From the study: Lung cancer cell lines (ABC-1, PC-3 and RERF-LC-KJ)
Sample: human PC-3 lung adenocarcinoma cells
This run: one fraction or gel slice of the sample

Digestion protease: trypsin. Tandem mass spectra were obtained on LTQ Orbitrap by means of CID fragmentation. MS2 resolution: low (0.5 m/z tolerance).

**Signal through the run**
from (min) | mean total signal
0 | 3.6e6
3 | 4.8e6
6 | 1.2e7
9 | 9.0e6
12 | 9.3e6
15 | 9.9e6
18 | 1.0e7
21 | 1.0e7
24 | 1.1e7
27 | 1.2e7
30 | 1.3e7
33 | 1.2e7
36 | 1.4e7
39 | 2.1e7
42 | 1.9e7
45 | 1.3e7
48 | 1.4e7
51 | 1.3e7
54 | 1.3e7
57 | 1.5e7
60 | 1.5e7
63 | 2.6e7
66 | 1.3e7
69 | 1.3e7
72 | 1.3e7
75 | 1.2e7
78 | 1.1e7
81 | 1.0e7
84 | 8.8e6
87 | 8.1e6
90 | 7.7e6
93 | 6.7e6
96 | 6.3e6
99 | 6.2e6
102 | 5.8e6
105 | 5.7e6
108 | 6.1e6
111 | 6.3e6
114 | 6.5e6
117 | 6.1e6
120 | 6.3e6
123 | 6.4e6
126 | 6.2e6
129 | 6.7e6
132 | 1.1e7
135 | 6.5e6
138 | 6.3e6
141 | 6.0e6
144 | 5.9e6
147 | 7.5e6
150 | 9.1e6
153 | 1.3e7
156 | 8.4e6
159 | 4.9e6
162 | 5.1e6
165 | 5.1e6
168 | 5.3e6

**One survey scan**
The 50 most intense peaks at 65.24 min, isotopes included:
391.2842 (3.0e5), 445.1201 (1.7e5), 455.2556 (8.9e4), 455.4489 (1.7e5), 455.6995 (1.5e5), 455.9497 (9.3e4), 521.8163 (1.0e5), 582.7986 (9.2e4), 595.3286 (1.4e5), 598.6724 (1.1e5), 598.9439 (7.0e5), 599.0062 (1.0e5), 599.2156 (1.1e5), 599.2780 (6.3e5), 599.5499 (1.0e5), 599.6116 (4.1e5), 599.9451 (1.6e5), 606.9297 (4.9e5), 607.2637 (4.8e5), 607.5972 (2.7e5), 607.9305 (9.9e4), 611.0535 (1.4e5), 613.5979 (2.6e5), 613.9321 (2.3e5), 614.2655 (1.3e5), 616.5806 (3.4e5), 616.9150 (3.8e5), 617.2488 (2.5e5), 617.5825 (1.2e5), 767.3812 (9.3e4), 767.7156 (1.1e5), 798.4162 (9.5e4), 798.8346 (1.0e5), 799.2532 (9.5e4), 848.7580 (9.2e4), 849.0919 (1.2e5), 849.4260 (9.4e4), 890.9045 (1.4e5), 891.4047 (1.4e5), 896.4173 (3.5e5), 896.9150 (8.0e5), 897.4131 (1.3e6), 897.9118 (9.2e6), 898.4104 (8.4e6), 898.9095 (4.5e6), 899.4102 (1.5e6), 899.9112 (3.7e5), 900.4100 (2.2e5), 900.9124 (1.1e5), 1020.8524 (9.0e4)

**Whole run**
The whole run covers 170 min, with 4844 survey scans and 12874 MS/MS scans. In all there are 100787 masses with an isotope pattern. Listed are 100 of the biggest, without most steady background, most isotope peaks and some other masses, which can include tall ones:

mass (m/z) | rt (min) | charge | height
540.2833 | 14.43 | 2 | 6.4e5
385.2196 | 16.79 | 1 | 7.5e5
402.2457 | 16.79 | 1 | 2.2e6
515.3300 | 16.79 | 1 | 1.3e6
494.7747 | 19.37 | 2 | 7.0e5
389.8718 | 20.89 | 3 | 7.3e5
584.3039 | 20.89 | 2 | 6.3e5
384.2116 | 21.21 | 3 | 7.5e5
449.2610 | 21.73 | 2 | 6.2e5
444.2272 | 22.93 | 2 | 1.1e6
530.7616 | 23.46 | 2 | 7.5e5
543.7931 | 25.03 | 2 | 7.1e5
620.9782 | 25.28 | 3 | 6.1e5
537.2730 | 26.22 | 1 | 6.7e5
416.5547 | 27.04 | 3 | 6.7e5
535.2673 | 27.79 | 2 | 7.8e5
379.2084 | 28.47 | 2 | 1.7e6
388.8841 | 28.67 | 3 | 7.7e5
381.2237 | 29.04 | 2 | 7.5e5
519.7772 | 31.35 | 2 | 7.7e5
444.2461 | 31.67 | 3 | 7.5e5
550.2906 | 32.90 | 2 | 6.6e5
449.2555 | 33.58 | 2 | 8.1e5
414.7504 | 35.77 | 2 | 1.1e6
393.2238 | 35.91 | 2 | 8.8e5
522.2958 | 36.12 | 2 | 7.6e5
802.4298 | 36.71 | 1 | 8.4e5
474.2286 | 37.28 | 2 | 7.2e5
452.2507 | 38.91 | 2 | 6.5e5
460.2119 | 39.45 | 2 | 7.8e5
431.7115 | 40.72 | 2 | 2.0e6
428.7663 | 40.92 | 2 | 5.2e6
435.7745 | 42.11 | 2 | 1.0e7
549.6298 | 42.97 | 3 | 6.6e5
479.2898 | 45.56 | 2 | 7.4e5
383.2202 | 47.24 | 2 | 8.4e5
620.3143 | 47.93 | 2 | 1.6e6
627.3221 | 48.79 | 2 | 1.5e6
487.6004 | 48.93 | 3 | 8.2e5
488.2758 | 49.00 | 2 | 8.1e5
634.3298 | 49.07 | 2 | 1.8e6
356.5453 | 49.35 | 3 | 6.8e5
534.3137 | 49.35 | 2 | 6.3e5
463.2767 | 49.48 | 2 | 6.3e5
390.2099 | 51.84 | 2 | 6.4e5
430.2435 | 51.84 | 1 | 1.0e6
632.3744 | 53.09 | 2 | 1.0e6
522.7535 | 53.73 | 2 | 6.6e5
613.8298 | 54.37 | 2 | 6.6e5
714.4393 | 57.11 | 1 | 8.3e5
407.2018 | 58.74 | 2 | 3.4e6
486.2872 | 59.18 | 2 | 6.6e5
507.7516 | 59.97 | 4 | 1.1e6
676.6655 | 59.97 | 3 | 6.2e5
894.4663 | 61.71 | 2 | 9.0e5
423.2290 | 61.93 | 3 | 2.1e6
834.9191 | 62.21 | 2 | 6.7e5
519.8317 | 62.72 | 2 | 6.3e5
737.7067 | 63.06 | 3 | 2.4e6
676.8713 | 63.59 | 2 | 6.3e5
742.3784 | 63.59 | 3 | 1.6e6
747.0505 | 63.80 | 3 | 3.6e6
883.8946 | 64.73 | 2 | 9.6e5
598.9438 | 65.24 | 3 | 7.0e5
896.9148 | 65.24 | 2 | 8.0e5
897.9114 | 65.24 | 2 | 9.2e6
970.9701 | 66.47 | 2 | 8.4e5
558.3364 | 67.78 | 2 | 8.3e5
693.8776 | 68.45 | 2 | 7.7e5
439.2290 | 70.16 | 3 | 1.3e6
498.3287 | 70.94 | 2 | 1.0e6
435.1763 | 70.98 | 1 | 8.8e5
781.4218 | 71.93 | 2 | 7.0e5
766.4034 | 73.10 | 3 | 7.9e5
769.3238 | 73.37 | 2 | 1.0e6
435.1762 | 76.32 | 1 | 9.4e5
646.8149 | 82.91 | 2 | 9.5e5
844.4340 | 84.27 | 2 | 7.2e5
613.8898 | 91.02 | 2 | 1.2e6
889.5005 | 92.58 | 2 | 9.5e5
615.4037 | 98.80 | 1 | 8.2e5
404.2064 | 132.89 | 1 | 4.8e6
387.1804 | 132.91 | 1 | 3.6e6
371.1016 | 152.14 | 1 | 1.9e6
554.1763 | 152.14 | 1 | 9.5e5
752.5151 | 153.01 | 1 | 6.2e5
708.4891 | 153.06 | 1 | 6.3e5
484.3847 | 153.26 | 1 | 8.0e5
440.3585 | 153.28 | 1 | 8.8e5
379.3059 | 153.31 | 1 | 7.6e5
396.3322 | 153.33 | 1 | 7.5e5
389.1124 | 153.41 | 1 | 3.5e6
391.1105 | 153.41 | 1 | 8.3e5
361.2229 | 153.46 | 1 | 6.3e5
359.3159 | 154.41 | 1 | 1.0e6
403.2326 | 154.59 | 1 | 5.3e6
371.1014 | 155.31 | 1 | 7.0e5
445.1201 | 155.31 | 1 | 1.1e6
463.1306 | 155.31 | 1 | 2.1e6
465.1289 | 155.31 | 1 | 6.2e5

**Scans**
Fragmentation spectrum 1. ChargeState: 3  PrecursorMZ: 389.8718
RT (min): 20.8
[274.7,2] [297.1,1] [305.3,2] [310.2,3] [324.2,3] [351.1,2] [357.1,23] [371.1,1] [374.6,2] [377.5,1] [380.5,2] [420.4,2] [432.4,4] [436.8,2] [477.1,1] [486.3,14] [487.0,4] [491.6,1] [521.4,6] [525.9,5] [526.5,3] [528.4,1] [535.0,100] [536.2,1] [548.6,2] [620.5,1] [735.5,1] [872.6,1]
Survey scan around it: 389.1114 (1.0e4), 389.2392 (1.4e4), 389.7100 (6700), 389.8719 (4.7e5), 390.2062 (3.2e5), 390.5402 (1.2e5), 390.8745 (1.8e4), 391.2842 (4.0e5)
Peak identities:
m/z 305.3: y3
m/z 324.2: b6++
m/z 357.1: y10+++
m/z 420.4: y4
m/z 432.4: b8++
m/z 486.3: y9++
m/z 521.4: y5
m/z 525.9: y10-H2O++
m/z 535.0: y10++
m/z 620.5: y6
m/z 872.6: y8
ID: VPVHDVTDASK
Assignment confidence: confident, 99%

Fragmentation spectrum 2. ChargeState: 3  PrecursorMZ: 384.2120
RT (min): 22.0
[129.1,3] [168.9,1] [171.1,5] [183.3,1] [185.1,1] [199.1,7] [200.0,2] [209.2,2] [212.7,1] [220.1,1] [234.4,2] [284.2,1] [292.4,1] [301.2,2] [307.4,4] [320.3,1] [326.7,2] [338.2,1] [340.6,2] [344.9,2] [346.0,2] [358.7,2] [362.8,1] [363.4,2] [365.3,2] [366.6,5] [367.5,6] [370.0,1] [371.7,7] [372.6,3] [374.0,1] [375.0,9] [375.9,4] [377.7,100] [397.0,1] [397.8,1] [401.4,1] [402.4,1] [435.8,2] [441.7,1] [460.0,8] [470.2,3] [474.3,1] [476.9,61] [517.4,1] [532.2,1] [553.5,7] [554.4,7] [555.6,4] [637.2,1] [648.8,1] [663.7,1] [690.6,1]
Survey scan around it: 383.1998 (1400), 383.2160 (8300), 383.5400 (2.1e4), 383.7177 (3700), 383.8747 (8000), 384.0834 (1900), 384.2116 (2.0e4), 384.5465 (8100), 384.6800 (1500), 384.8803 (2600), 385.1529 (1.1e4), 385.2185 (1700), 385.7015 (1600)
Peak identities:
m/z 129.1: y1-H2O
m/z 199.1: b2
m/z 470.2: y4
m/z 476.9: y10++
ID: VVASGPGLEHGK
Assignment confidence: confident, 99%

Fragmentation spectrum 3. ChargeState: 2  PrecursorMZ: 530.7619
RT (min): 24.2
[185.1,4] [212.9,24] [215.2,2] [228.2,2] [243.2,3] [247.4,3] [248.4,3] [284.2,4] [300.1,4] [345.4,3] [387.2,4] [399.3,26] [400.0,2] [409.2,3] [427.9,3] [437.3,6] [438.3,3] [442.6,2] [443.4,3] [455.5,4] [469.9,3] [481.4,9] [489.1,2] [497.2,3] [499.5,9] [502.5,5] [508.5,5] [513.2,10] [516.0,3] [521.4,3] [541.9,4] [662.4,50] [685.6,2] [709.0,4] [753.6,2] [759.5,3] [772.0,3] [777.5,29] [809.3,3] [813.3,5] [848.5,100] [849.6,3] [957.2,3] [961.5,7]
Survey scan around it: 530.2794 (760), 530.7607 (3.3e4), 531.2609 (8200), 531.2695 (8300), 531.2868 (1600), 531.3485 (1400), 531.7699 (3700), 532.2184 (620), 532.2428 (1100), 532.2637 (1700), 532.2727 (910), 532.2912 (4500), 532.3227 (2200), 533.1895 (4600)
Peak identities:
m/z 185.1: a2
m/z 212.9: b2
m/z 248.4: y2
m/z 284.2: b3
m/z 399.3: b4
m/z 481.4: y9++
m/z 662.4: y6
m/z 777.5: y7
m/z 813.3: b8
m/z 848.5: y8
m/z 849.6: y8 M+1
m/z 961.5: y9
ID: VLADPSDDTK
Assignment confidence: confident, 99%

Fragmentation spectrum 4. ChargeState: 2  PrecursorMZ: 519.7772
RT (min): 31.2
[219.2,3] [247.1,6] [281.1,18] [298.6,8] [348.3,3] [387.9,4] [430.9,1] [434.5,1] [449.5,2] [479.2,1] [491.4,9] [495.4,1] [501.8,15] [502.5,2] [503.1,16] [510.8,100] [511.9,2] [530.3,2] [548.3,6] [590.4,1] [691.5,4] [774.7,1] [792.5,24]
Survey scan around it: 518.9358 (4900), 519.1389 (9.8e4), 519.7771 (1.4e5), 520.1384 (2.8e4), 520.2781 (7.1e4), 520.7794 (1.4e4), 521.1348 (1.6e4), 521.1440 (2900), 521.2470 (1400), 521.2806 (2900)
Peak identities:
m/z 219.2: a2
m/z 247.1: b2
m/z 348.3: b3
m/z 387.9: y8-H2O++
m/z 491.4: y5
m/z 510.8: p-H2O++
m/z 530.3: b5-H2O
m/z 548.3: b5
m/z 691.5: y7
m/z 792.5: y8
ID: VFTTVGSAEK
Assignment confidence: confident, 99%

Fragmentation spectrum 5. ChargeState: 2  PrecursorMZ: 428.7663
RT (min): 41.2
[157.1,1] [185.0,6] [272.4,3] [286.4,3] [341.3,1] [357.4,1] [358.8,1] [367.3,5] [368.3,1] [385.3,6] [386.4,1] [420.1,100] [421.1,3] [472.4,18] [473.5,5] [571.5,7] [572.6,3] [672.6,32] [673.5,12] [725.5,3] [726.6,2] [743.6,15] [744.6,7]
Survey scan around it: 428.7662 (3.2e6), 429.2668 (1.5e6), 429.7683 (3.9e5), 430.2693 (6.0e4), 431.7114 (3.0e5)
Peak identities:
m/z 286.4: a3
m/z 420.1: p-H2O++
m/z 472.4: y4 or b5
ID: VTIASLPR
Assignment confidence: likely, 65%
Close rivals: SPLSLIAR [unlikely, 5%]; something else [unlikely, 30%]

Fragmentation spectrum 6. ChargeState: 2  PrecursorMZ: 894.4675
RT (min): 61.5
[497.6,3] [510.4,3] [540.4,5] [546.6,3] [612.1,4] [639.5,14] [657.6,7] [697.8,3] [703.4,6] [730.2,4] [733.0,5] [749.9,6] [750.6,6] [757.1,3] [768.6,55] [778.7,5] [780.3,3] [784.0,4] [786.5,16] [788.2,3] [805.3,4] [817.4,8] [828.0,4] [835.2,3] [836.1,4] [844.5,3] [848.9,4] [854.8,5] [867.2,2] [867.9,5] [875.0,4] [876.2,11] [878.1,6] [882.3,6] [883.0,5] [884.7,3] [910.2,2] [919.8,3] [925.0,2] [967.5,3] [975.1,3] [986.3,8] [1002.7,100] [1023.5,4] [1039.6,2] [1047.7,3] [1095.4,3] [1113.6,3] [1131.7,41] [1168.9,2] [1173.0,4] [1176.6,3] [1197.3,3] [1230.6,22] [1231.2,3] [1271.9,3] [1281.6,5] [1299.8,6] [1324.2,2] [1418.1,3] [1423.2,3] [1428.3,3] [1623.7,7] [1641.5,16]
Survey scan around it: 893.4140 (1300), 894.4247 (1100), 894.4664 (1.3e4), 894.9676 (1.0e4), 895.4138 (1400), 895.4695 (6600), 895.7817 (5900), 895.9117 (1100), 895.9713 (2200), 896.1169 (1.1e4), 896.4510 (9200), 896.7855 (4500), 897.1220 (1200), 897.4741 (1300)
Peak identities:
m/z 540.4: b5-H2O
m/z 639.5: b6-H2O
m/z 657.6: b6
m/z 703.4: y6
m/z 768.6: b7-H2O
m/z 786.5: b7
m/z 1002.7: y9
m/z 1113.6: y10-H2O
m/z 1131.7: y10
m/z 1230.6: y11
m/z 1281.6: b12-H2O
m/z 1299.8: b12
ID: TITLEVEPSDTIENVK
Assignment confidence: confident, 99%

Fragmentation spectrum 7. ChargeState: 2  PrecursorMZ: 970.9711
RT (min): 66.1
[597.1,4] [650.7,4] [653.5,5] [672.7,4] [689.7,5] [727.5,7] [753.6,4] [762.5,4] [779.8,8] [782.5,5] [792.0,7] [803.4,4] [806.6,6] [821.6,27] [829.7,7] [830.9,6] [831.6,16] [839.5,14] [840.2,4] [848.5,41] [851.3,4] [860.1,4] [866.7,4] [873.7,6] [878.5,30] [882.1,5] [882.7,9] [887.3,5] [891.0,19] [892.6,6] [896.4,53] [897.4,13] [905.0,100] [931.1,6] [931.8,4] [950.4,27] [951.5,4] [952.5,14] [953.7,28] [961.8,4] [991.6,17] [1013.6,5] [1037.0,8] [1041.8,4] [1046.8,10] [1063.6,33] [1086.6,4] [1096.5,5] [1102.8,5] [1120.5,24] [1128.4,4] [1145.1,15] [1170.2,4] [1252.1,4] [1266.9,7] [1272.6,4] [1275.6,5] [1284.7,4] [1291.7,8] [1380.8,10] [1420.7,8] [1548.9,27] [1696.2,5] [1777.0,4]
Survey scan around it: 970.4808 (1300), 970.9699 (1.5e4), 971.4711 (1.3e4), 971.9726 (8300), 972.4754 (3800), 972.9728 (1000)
Peak identities:
m/z 762.5: b7-NH3
m/z 803.4: y7-H2O
m/z 821.6: y7 or y14++
m/z 839.5: b15-H2O++
m/z 848.5: b15++
m/z 878.5: b8
m/z 905.0: b16++
m/z 950.4: y8
m/z 951.5: y8 M+1
m/z 991.6: b9
m/z 1063.6: y9
m/z 1120.5: b10
m/z 1291.7: b12
m/z 1420.7: b13
m/z 1548.9: b14
ID: LGEHNIDVLEGNEQFIN
Assignment confidence: confident, 99%

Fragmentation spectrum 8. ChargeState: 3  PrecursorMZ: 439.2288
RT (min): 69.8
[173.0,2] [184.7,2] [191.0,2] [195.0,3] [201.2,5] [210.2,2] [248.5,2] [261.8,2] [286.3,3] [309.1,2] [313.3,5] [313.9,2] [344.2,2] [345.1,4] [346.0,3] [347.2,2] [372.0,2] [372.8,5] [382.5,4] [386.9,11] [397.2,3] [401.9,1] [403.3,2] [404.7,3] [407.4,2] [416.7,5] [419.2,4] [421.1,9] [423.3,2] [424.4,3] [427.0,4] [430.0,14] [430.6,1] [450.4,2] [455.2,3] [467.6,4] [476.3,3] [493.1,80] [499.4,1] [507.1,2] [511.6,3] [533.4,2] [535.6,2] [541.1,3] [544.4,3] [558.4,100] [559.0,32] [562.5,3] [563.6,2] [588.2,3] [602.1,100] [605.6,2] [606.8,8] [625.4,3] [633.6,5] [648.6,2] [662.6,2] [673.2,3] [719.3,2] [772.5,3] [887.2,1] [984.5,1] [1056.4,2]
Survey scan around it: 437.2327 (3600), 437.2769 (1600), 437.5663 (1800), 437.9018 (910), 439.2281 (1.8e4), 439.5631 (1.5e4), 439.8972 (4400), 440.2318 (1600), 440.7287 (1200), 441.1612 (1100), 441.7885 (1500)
Peak identities:
m/z 201.2: b2
m/z 313.3: y5++
m/z 386.9: y6++
m/z 397.2: y3
m/z 493.1: y8++
m/z 544.4: b5
m/z 558.4: y9++
m/z 602.1: y10++
m/z 625.4: y5
m/z 772.5: y6
ID: ISMPDFDLHLK
Assignment confidence: confident, 99%

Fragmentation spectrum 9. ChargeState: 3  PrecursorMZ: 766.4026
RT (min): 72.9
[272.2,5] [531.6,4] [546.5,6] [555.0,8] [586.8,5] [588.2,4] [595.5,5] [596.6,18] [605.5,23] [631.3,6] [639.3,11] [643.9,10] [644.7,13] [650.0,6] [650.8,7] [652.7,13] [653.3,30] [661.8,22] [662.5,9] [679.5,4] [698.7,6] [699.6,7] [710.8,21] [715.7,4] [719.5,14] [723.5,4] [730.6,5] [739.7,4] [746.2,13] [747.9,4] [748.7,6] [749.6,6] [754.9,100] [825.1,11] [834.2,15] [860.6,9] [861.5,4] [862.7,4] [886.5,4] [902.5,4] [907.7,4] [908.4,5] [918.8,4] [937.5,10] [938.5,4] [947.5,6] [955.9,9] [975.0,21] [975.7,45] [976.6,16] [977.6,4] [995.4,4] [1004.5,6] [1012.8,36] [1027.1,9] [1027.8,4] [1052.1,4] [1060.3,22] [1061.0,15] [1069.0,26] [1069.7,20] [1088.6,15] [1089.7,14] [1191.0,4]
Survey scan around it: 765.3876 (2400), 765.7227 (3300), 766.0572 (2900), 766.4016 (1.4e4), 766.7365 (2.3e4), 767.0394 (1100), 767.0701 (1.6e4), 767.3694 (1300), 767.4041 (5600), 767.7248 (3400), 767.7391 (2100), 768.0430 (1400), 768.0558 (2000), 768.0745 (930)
Peak identities:
m/z 272.2: y2
m/z 555.0: y10++
m/z 595.5: b11++
m/z 605.5: y11++
m/z 643.9: b12++
m/z 653.3: y12-H2O++ or y12-NH3++
m/z 661.8: y12++
m/z 955.9: b18-H2O++
m/z 975.7: b9
m/z 976.6: b9 M+1
m/z 1088.6: b10
ID: NTQMVSSNIITPISLDDVPPR
Assignment confidence: possible, 40%
Close rivals: NHLRVVDSLQTSLDAETRSR [unlikely, 5%]; something else [possible, 55%]

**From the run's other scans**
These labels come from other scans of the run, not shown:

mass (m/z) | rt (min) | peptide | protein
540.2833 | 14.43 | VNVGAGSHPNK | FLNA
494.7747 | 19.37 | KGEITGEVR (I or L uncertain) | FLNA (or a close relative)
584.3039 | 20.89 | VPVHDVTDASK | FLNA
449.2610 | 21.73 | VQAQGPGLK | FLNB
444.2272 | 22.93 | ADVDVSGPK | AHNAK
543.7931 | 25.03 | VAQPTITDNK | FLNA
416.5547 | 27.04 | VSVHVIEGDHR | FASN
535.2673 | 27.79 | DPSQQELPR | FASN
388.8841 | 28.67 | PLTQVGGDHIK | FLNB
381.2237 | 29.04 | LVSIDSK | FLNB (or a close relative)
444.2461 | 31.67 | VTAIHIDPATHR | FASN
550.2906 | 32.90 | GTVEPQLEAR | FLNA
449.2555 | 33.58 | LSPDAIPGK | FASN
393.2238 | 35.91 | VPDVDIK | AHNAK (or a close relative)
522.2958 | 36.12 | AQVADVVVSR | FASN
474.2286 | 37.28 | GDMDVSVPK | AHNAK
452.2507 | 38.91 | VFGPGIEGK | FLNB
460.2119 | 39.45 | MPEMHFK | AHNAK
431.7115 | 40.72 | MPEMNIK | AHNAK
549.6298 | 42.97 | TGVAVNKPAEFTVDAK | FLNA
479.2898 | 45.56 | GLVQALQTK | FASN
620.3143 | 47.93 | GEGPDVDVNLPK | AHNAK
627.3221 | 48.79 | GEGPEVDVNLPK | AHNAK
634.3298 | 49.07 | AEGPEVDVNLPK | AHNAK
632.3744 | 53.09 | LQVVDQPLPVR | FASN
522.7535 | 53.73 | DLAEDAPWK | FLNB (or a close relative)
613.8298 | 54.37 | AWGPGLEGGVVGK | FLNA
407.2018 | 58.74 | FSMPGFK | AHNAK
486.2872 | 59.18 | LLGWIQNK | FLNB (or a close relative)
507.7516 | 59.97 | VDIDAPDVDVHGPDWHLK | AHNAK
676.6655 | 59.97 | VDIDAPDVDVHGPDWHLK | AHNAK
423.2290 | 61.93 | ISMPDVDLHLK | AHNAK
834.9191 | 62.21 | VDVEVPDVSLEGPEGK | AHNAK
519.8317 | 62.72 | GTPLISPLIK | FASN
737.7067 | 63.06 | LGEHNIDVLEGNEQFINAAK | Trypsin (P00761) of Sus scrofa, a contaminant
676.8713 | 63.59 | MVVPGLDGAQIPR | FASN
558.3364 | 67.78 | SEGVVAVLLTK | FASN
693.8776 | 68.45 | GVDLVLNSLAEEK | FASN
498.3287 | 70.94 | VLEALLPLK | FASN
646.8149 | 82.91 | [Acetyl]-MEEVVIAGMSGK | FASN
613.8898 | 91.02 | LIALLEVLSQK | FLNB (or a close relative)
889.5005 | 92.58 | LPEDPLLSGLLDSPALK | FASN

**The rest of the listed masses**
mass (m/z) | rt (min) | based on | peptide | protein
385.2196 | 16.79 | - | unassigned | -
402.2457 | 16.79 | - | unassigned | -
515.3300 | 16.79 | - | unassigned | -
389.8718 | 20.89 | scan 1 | VPVHDVTDASK | FLNA
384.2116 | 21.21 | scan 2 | VVASGPGLEHGK | FLNB
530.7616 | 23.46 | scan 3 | VLADPSDDTK | PLEC (or a close relative)
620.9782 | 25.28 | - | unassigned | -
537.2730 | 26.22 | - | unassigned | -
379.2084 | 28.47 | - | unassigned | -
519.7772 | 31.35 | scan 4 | VFTTVGSAEK | FASN
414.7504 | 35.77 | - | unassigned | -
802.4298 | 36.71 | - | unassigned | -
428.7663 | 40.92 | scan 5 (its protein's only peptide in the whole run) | VTIASLPR (uncertain) | IRAG2, if the peptide is right (rests on one peptide)
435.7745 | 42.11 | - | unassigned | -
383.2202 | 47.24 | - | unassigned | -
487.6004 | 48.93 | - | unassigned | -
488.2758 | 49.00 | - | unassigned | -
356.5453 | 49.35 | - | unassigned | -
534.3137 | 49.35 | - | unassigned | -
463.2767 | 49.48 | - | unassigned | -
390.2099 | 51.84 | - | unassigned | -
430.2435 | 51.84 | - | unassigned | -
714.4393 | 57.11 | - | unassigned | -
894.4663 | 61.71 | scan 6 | TITLEVEPSDTIENVK | UBA52 (or a close relative)
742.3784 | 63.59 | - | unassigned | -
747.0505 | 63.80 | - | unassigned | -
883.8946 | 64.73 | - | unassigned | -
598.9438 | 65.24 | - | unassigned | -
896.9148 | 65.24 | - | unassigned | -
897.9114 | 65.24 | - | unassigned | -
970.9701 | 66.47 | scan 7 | LGEHNIDVLEGNEQFIN | Trypsin (P00761) of Sus scrofa, a contaminant
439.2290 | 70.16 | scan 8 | ISMPDFDLHLK | AHNAK
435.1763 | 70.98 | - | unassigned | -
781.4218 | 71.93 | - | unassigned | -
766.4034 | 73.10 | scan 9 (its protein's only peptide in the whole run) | NTQMVSSNIITPISLDDVPPR (only a guess) | PDE8A, if the peptide is right (rests on one peptide)
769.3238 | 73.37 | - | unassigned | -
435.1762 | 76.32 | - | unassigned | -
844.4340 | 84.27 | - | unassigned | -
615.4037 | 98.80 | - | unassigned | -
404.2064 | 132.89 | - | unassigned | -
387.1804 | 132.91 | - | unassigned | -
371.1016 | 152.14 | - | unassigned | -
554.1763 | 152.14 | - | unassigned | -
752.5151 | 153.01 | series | probably an ethoxylated polymer, in a series 44.026 Da apart in neutral mass | -
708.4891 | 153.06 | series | probably an ethoxylated polymer, in a series 44.026 Da apart in neutral mass | -
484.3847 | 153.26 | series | probably an ethoxylated polymer, in a series 44.026 Da apart in neutral mass | -
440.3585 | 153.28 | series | probably an ethoxylated polymer, in a series 44.026 Da apart in neutral mass | -
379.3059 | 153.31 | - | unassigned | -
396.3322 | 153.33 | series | probably an ethoxylated polymer, in a series 44.026 Da apart in neutral mass | -
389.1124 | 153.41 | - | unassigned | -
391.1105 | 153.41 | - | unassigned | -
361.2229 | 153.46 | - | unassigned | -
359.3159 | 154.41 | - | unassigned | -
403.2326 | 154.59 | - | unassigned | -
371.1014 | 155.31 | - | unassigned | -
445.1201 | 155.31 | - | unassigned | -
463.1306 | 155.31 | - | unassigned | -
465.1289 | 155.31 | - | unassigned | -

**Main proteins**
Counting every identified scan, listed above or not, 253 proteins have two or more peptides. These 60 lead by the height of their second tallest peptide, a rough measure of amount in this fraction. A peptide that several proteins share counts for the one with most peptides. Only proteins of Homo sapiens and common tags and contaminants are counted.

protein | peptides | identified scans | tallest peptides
Trypsin (P00761, Sus scrofa), a common contaminant | 7 | 22 | 7.5e6 2.4e6 2.0e6
Neuroblast differentiation-associated protein AHNAK (AHNAK, Q09666) | 200 | 248 | 3.4e6 2.2e6 2.1e6
Fatty acid synthase (FASN, P49327) | 90 | 134 | 1.0e6 1.0e6 9.5e5
Ubiquitin-ribosomal protein eL40 fusion protein (UBA52, P62987) (or a close relative) | 2 | 2 | 1.2e6 9.0e5
Filamin-B (FLNB, O75369) | 94 | 135 | 1.2e6 8.8e5 7.7e5
Plectin (PLEC, Q15149) | 201 | 240 | 7.6e5 7.5e5 5.2e5
Filamin-A (FLNA, P21333) | 84 | 120 | 7.3e5 7.1e5 7.0e5
Spectrin alpha chain, non-erythrocytic 1 (SPTAN1, Q13813) | 118 | 148 | 5.4e5 5.1e5 4.7e5
Elongation factor 1-alpha 1 (EEF1A1, P68104) (or a close relative) | 8 | 11 | 7.3e5 4.8e5 4.6e5
Neutral amino acid transporter B(0) (SLC1A5, Q15758) | 7 | 8 | 3.8e5 3.5e5 2.8e5
Actin, cytoplasmic 2 (ACTG1, P63261) (or a close relative) | 11 | 14 | 3.8e5 3.2e5 2.5e5
Heat shock protein HSP 90-beta (HSP90AB1, P08238) | 24 | 33 | 2.9e5 2.9e5 2.7e5
Solute carrier family 25 member 3 (SLC25A3, Q00325) | 6 | 7 | 3.4e5 2.7e5 1.3e5
Spectrin beta chain, non-erythrocytic 1 (SPTBN1, Q01082) | 81 | 94 | 2.6e5 2.3e5 2.1e5
Myosin-9 (MYH9, P35579) | 62 | 76 | 2.4e5 2.3e5 2.2e5
Reticulon-4 (RTN4, Q9NQC3) | 8 | 9 | 2.9e5 2.2e5 8.0e4
Solute carrier family 2, facilitated glucose transporter member 3 (SLC2A3, P11169) | 6 | 7 | 3.3e5 2.1e5 2.0e5
Cytoplasmic dynein 1 heavy chain 1 (DYNC1H1, Q14204) | 118 | 131 | 2.2e5 2.0e5 1.9e5
Epiplakin (EPPK1, P58107) | 43 | 48 | 2.1e5 2.0e5 1.9e5
DNA-dependent protein kinase catalytic subunit (PRKDC, P78527) | 79 | 86 | 2.3e5 1.9e5 1.8e5
Protein S100-A6 (S100A6, P06703) | 2 | 4 | 2.1e5 1.8e5
Myoferlin (MYOF, Q9NZM1) | 44 | 45 | 1.8e5 1.6e5 1.1e5
Multifunctional protein CAD (CAD, P27708) | 37 | 38 | 1.9e5 1.6e5 1.6e5
Sodium/potassium-transporting ATPase subunit alpha-1 (ATP1A1, P05023) | 20 | 21 | 2.2e5 1.6e5 1.5e5
Eukaryotic translation initiation factor 4 gamma 1 (EIF4G1, Q04637) | 28 | 30 | 1.4e5 1.4e5 9.8e4
Desmoplakin (DSP, P15924) | 65 | 69 | 1.3e5 1.3e5 1.2e5
Pyruvate kinase PKM (PKM, P14618) | 22 | 24 | 1.4e5 1.3e5 1.1e5
Nesprin-2 (SYNE2, Q8WXH0) | 49 | 54 | 1.3e5 1.1e5 1.1e5
Dolichyl-diphosphooligosaccharide--protein glycosyltransferase subunit 1 (RPN1, P04843) | 19 | 20 | 1.1e5 1.1e5 9.5e4
ADP/ATP translocase 2 (SLC25A5, P05141) | 7 | 7 | 2.3e5 1.1e5 1.1e5
B-cell receptor-associated protein 31 (BCAP31, P51572) | 5 | 5 | 1.2e5 1.1e5 1.1e5
Sarcoplasmic/endoplasmic reticulum calcium ATPase 2 (ATP2A2, P16615) | 14 | 14 | 1.7e5 1.0e5 8.7e4
Ribosome-binding protein 1 (RRBP1, Q9P2E9) | 27 | 30 | 1.6e5 9.5e4 8.7e4
Spectrin beta chain, non-erythrocytic 2 (SPTBN2, O15020) | 33 | 35 | 4.0e5 9.2e4 6.5e4
Endoplasmic reticulum chaperone BiP (HSPA5, P11021) | 8 | 9 | 1.1e5 9.2e4 2.9e4
Protein ERGIC-53 (LMAN1, P49257) | 7 | 7 | 1.2e5 9.2e4 8.3e4
Transmembrane protein 205 (TMEM205, Q6UW68) | 4 | 5 | 1.5e5 9.0e4 4.6e4
Heat shock cognate 71 kDa protein (HSPA8, P11142) | 13 | 30 | 1.2e5 8.9e4 8.0e4
Histone H4 (H4C1, P62805) | 5 | 5 | 1.4e5 8.8e4 7.8e4
182 kDa tankyrase-1-binding protein (TNKS1BP1, Q9C0C2) | 29 | 30 | 1.9e5 8.5e4 8.3e4
Coatomer subunit beta' (COPB2, P35606) | 13 | 14 | 9.0e4 8.3e4 5.4e4
Myosin-14 (MYH14, Q7Z406) | 48 | 49 | 9.2e4 8.1e4 7.4e4
L-lactate dehydrogenase A chain (LDHA, P00338) | 8 | 8 | 9.1e4 8.0e4 5.6e4
Membrane-bound acylglycerophosphatidylinositol O-acyltransferase MBOAT7 (MBOAT7, Q96N66) | 2 | 2 | 1.4e5 7.9e4
Endoplasmin (HSP90B1, P14625) | 15 | 17 | 7.7e4 7.7e4 7.3e4
Stearoyl-CoA desaturase (SCD, O00767) | 4 | 5 | 1.4e5 7.6e4 3.4e4
Solute carrier family 2, facilitated glucose transporter member 1 (SLC2A1, P11166) | 3 | 3 | 1.0e5 7.6e4 3.8e4
Ras GTPase-activating-like protein IQGAP1 (IQGAP1, P46940) | 38 | 40 | 9.4e4 7.4e4 6.9e4
Protein PRRC2C (PRRC2C, Q9Y520) | 22 | 22 | 7.7e4 7.4e4 7.0e4
Amino acid transporter heavy chain SLC3A2 (SLC3A2, P08195) | 14 | 14 | 1.4e5 7.4e4 7.4e4
60 kDa heat shock protein, mitochondrial (HSPD1, P10809) | 4 | 5 | 9.4e4 7.4e4 3.3e4
Laminin subunit alpha-5 (LAMA5, O15230) | 31 | 33 | 8.3e4 7.3e4 6.6e4
Claudin-6 (CLDN6, P56747) | 2 | 2 | 1.7e5 7.3e4
E3 SUMO-protein ligase RanBP2 (RANBP2, P49792) | 36 | 36 | 9.9e4 6.9e4 6.2e4
Protein transport protein Sec16A (SEC16A, O15027) | 17 | 17 | 6.8e4 6.8e4 6.8e4
Dolichyl-diphosphooligosaccharide--protein glycosyltransferase subunit 2 (RPN2, P04844) | 7 | 8 | 8.1e4 6.8e4 6.3e4
Annexin A2 (ANXA2, P07355) | 7 | 7 | 9.3e4 6.7e4 6.5e4
Histone H2AX (H2AX, P16104) (or a close relative) | 2 | 2 | 1.6e5 6.5e4
Utrophin (UTRN, P46939) | 58 | 62 | 7.1e4 6.4e4 6.4e4
Clathrin heavy chain 1 (CLTC, Q00610) | 19 | 20 | 7.6e4 6.4e4 5.7e4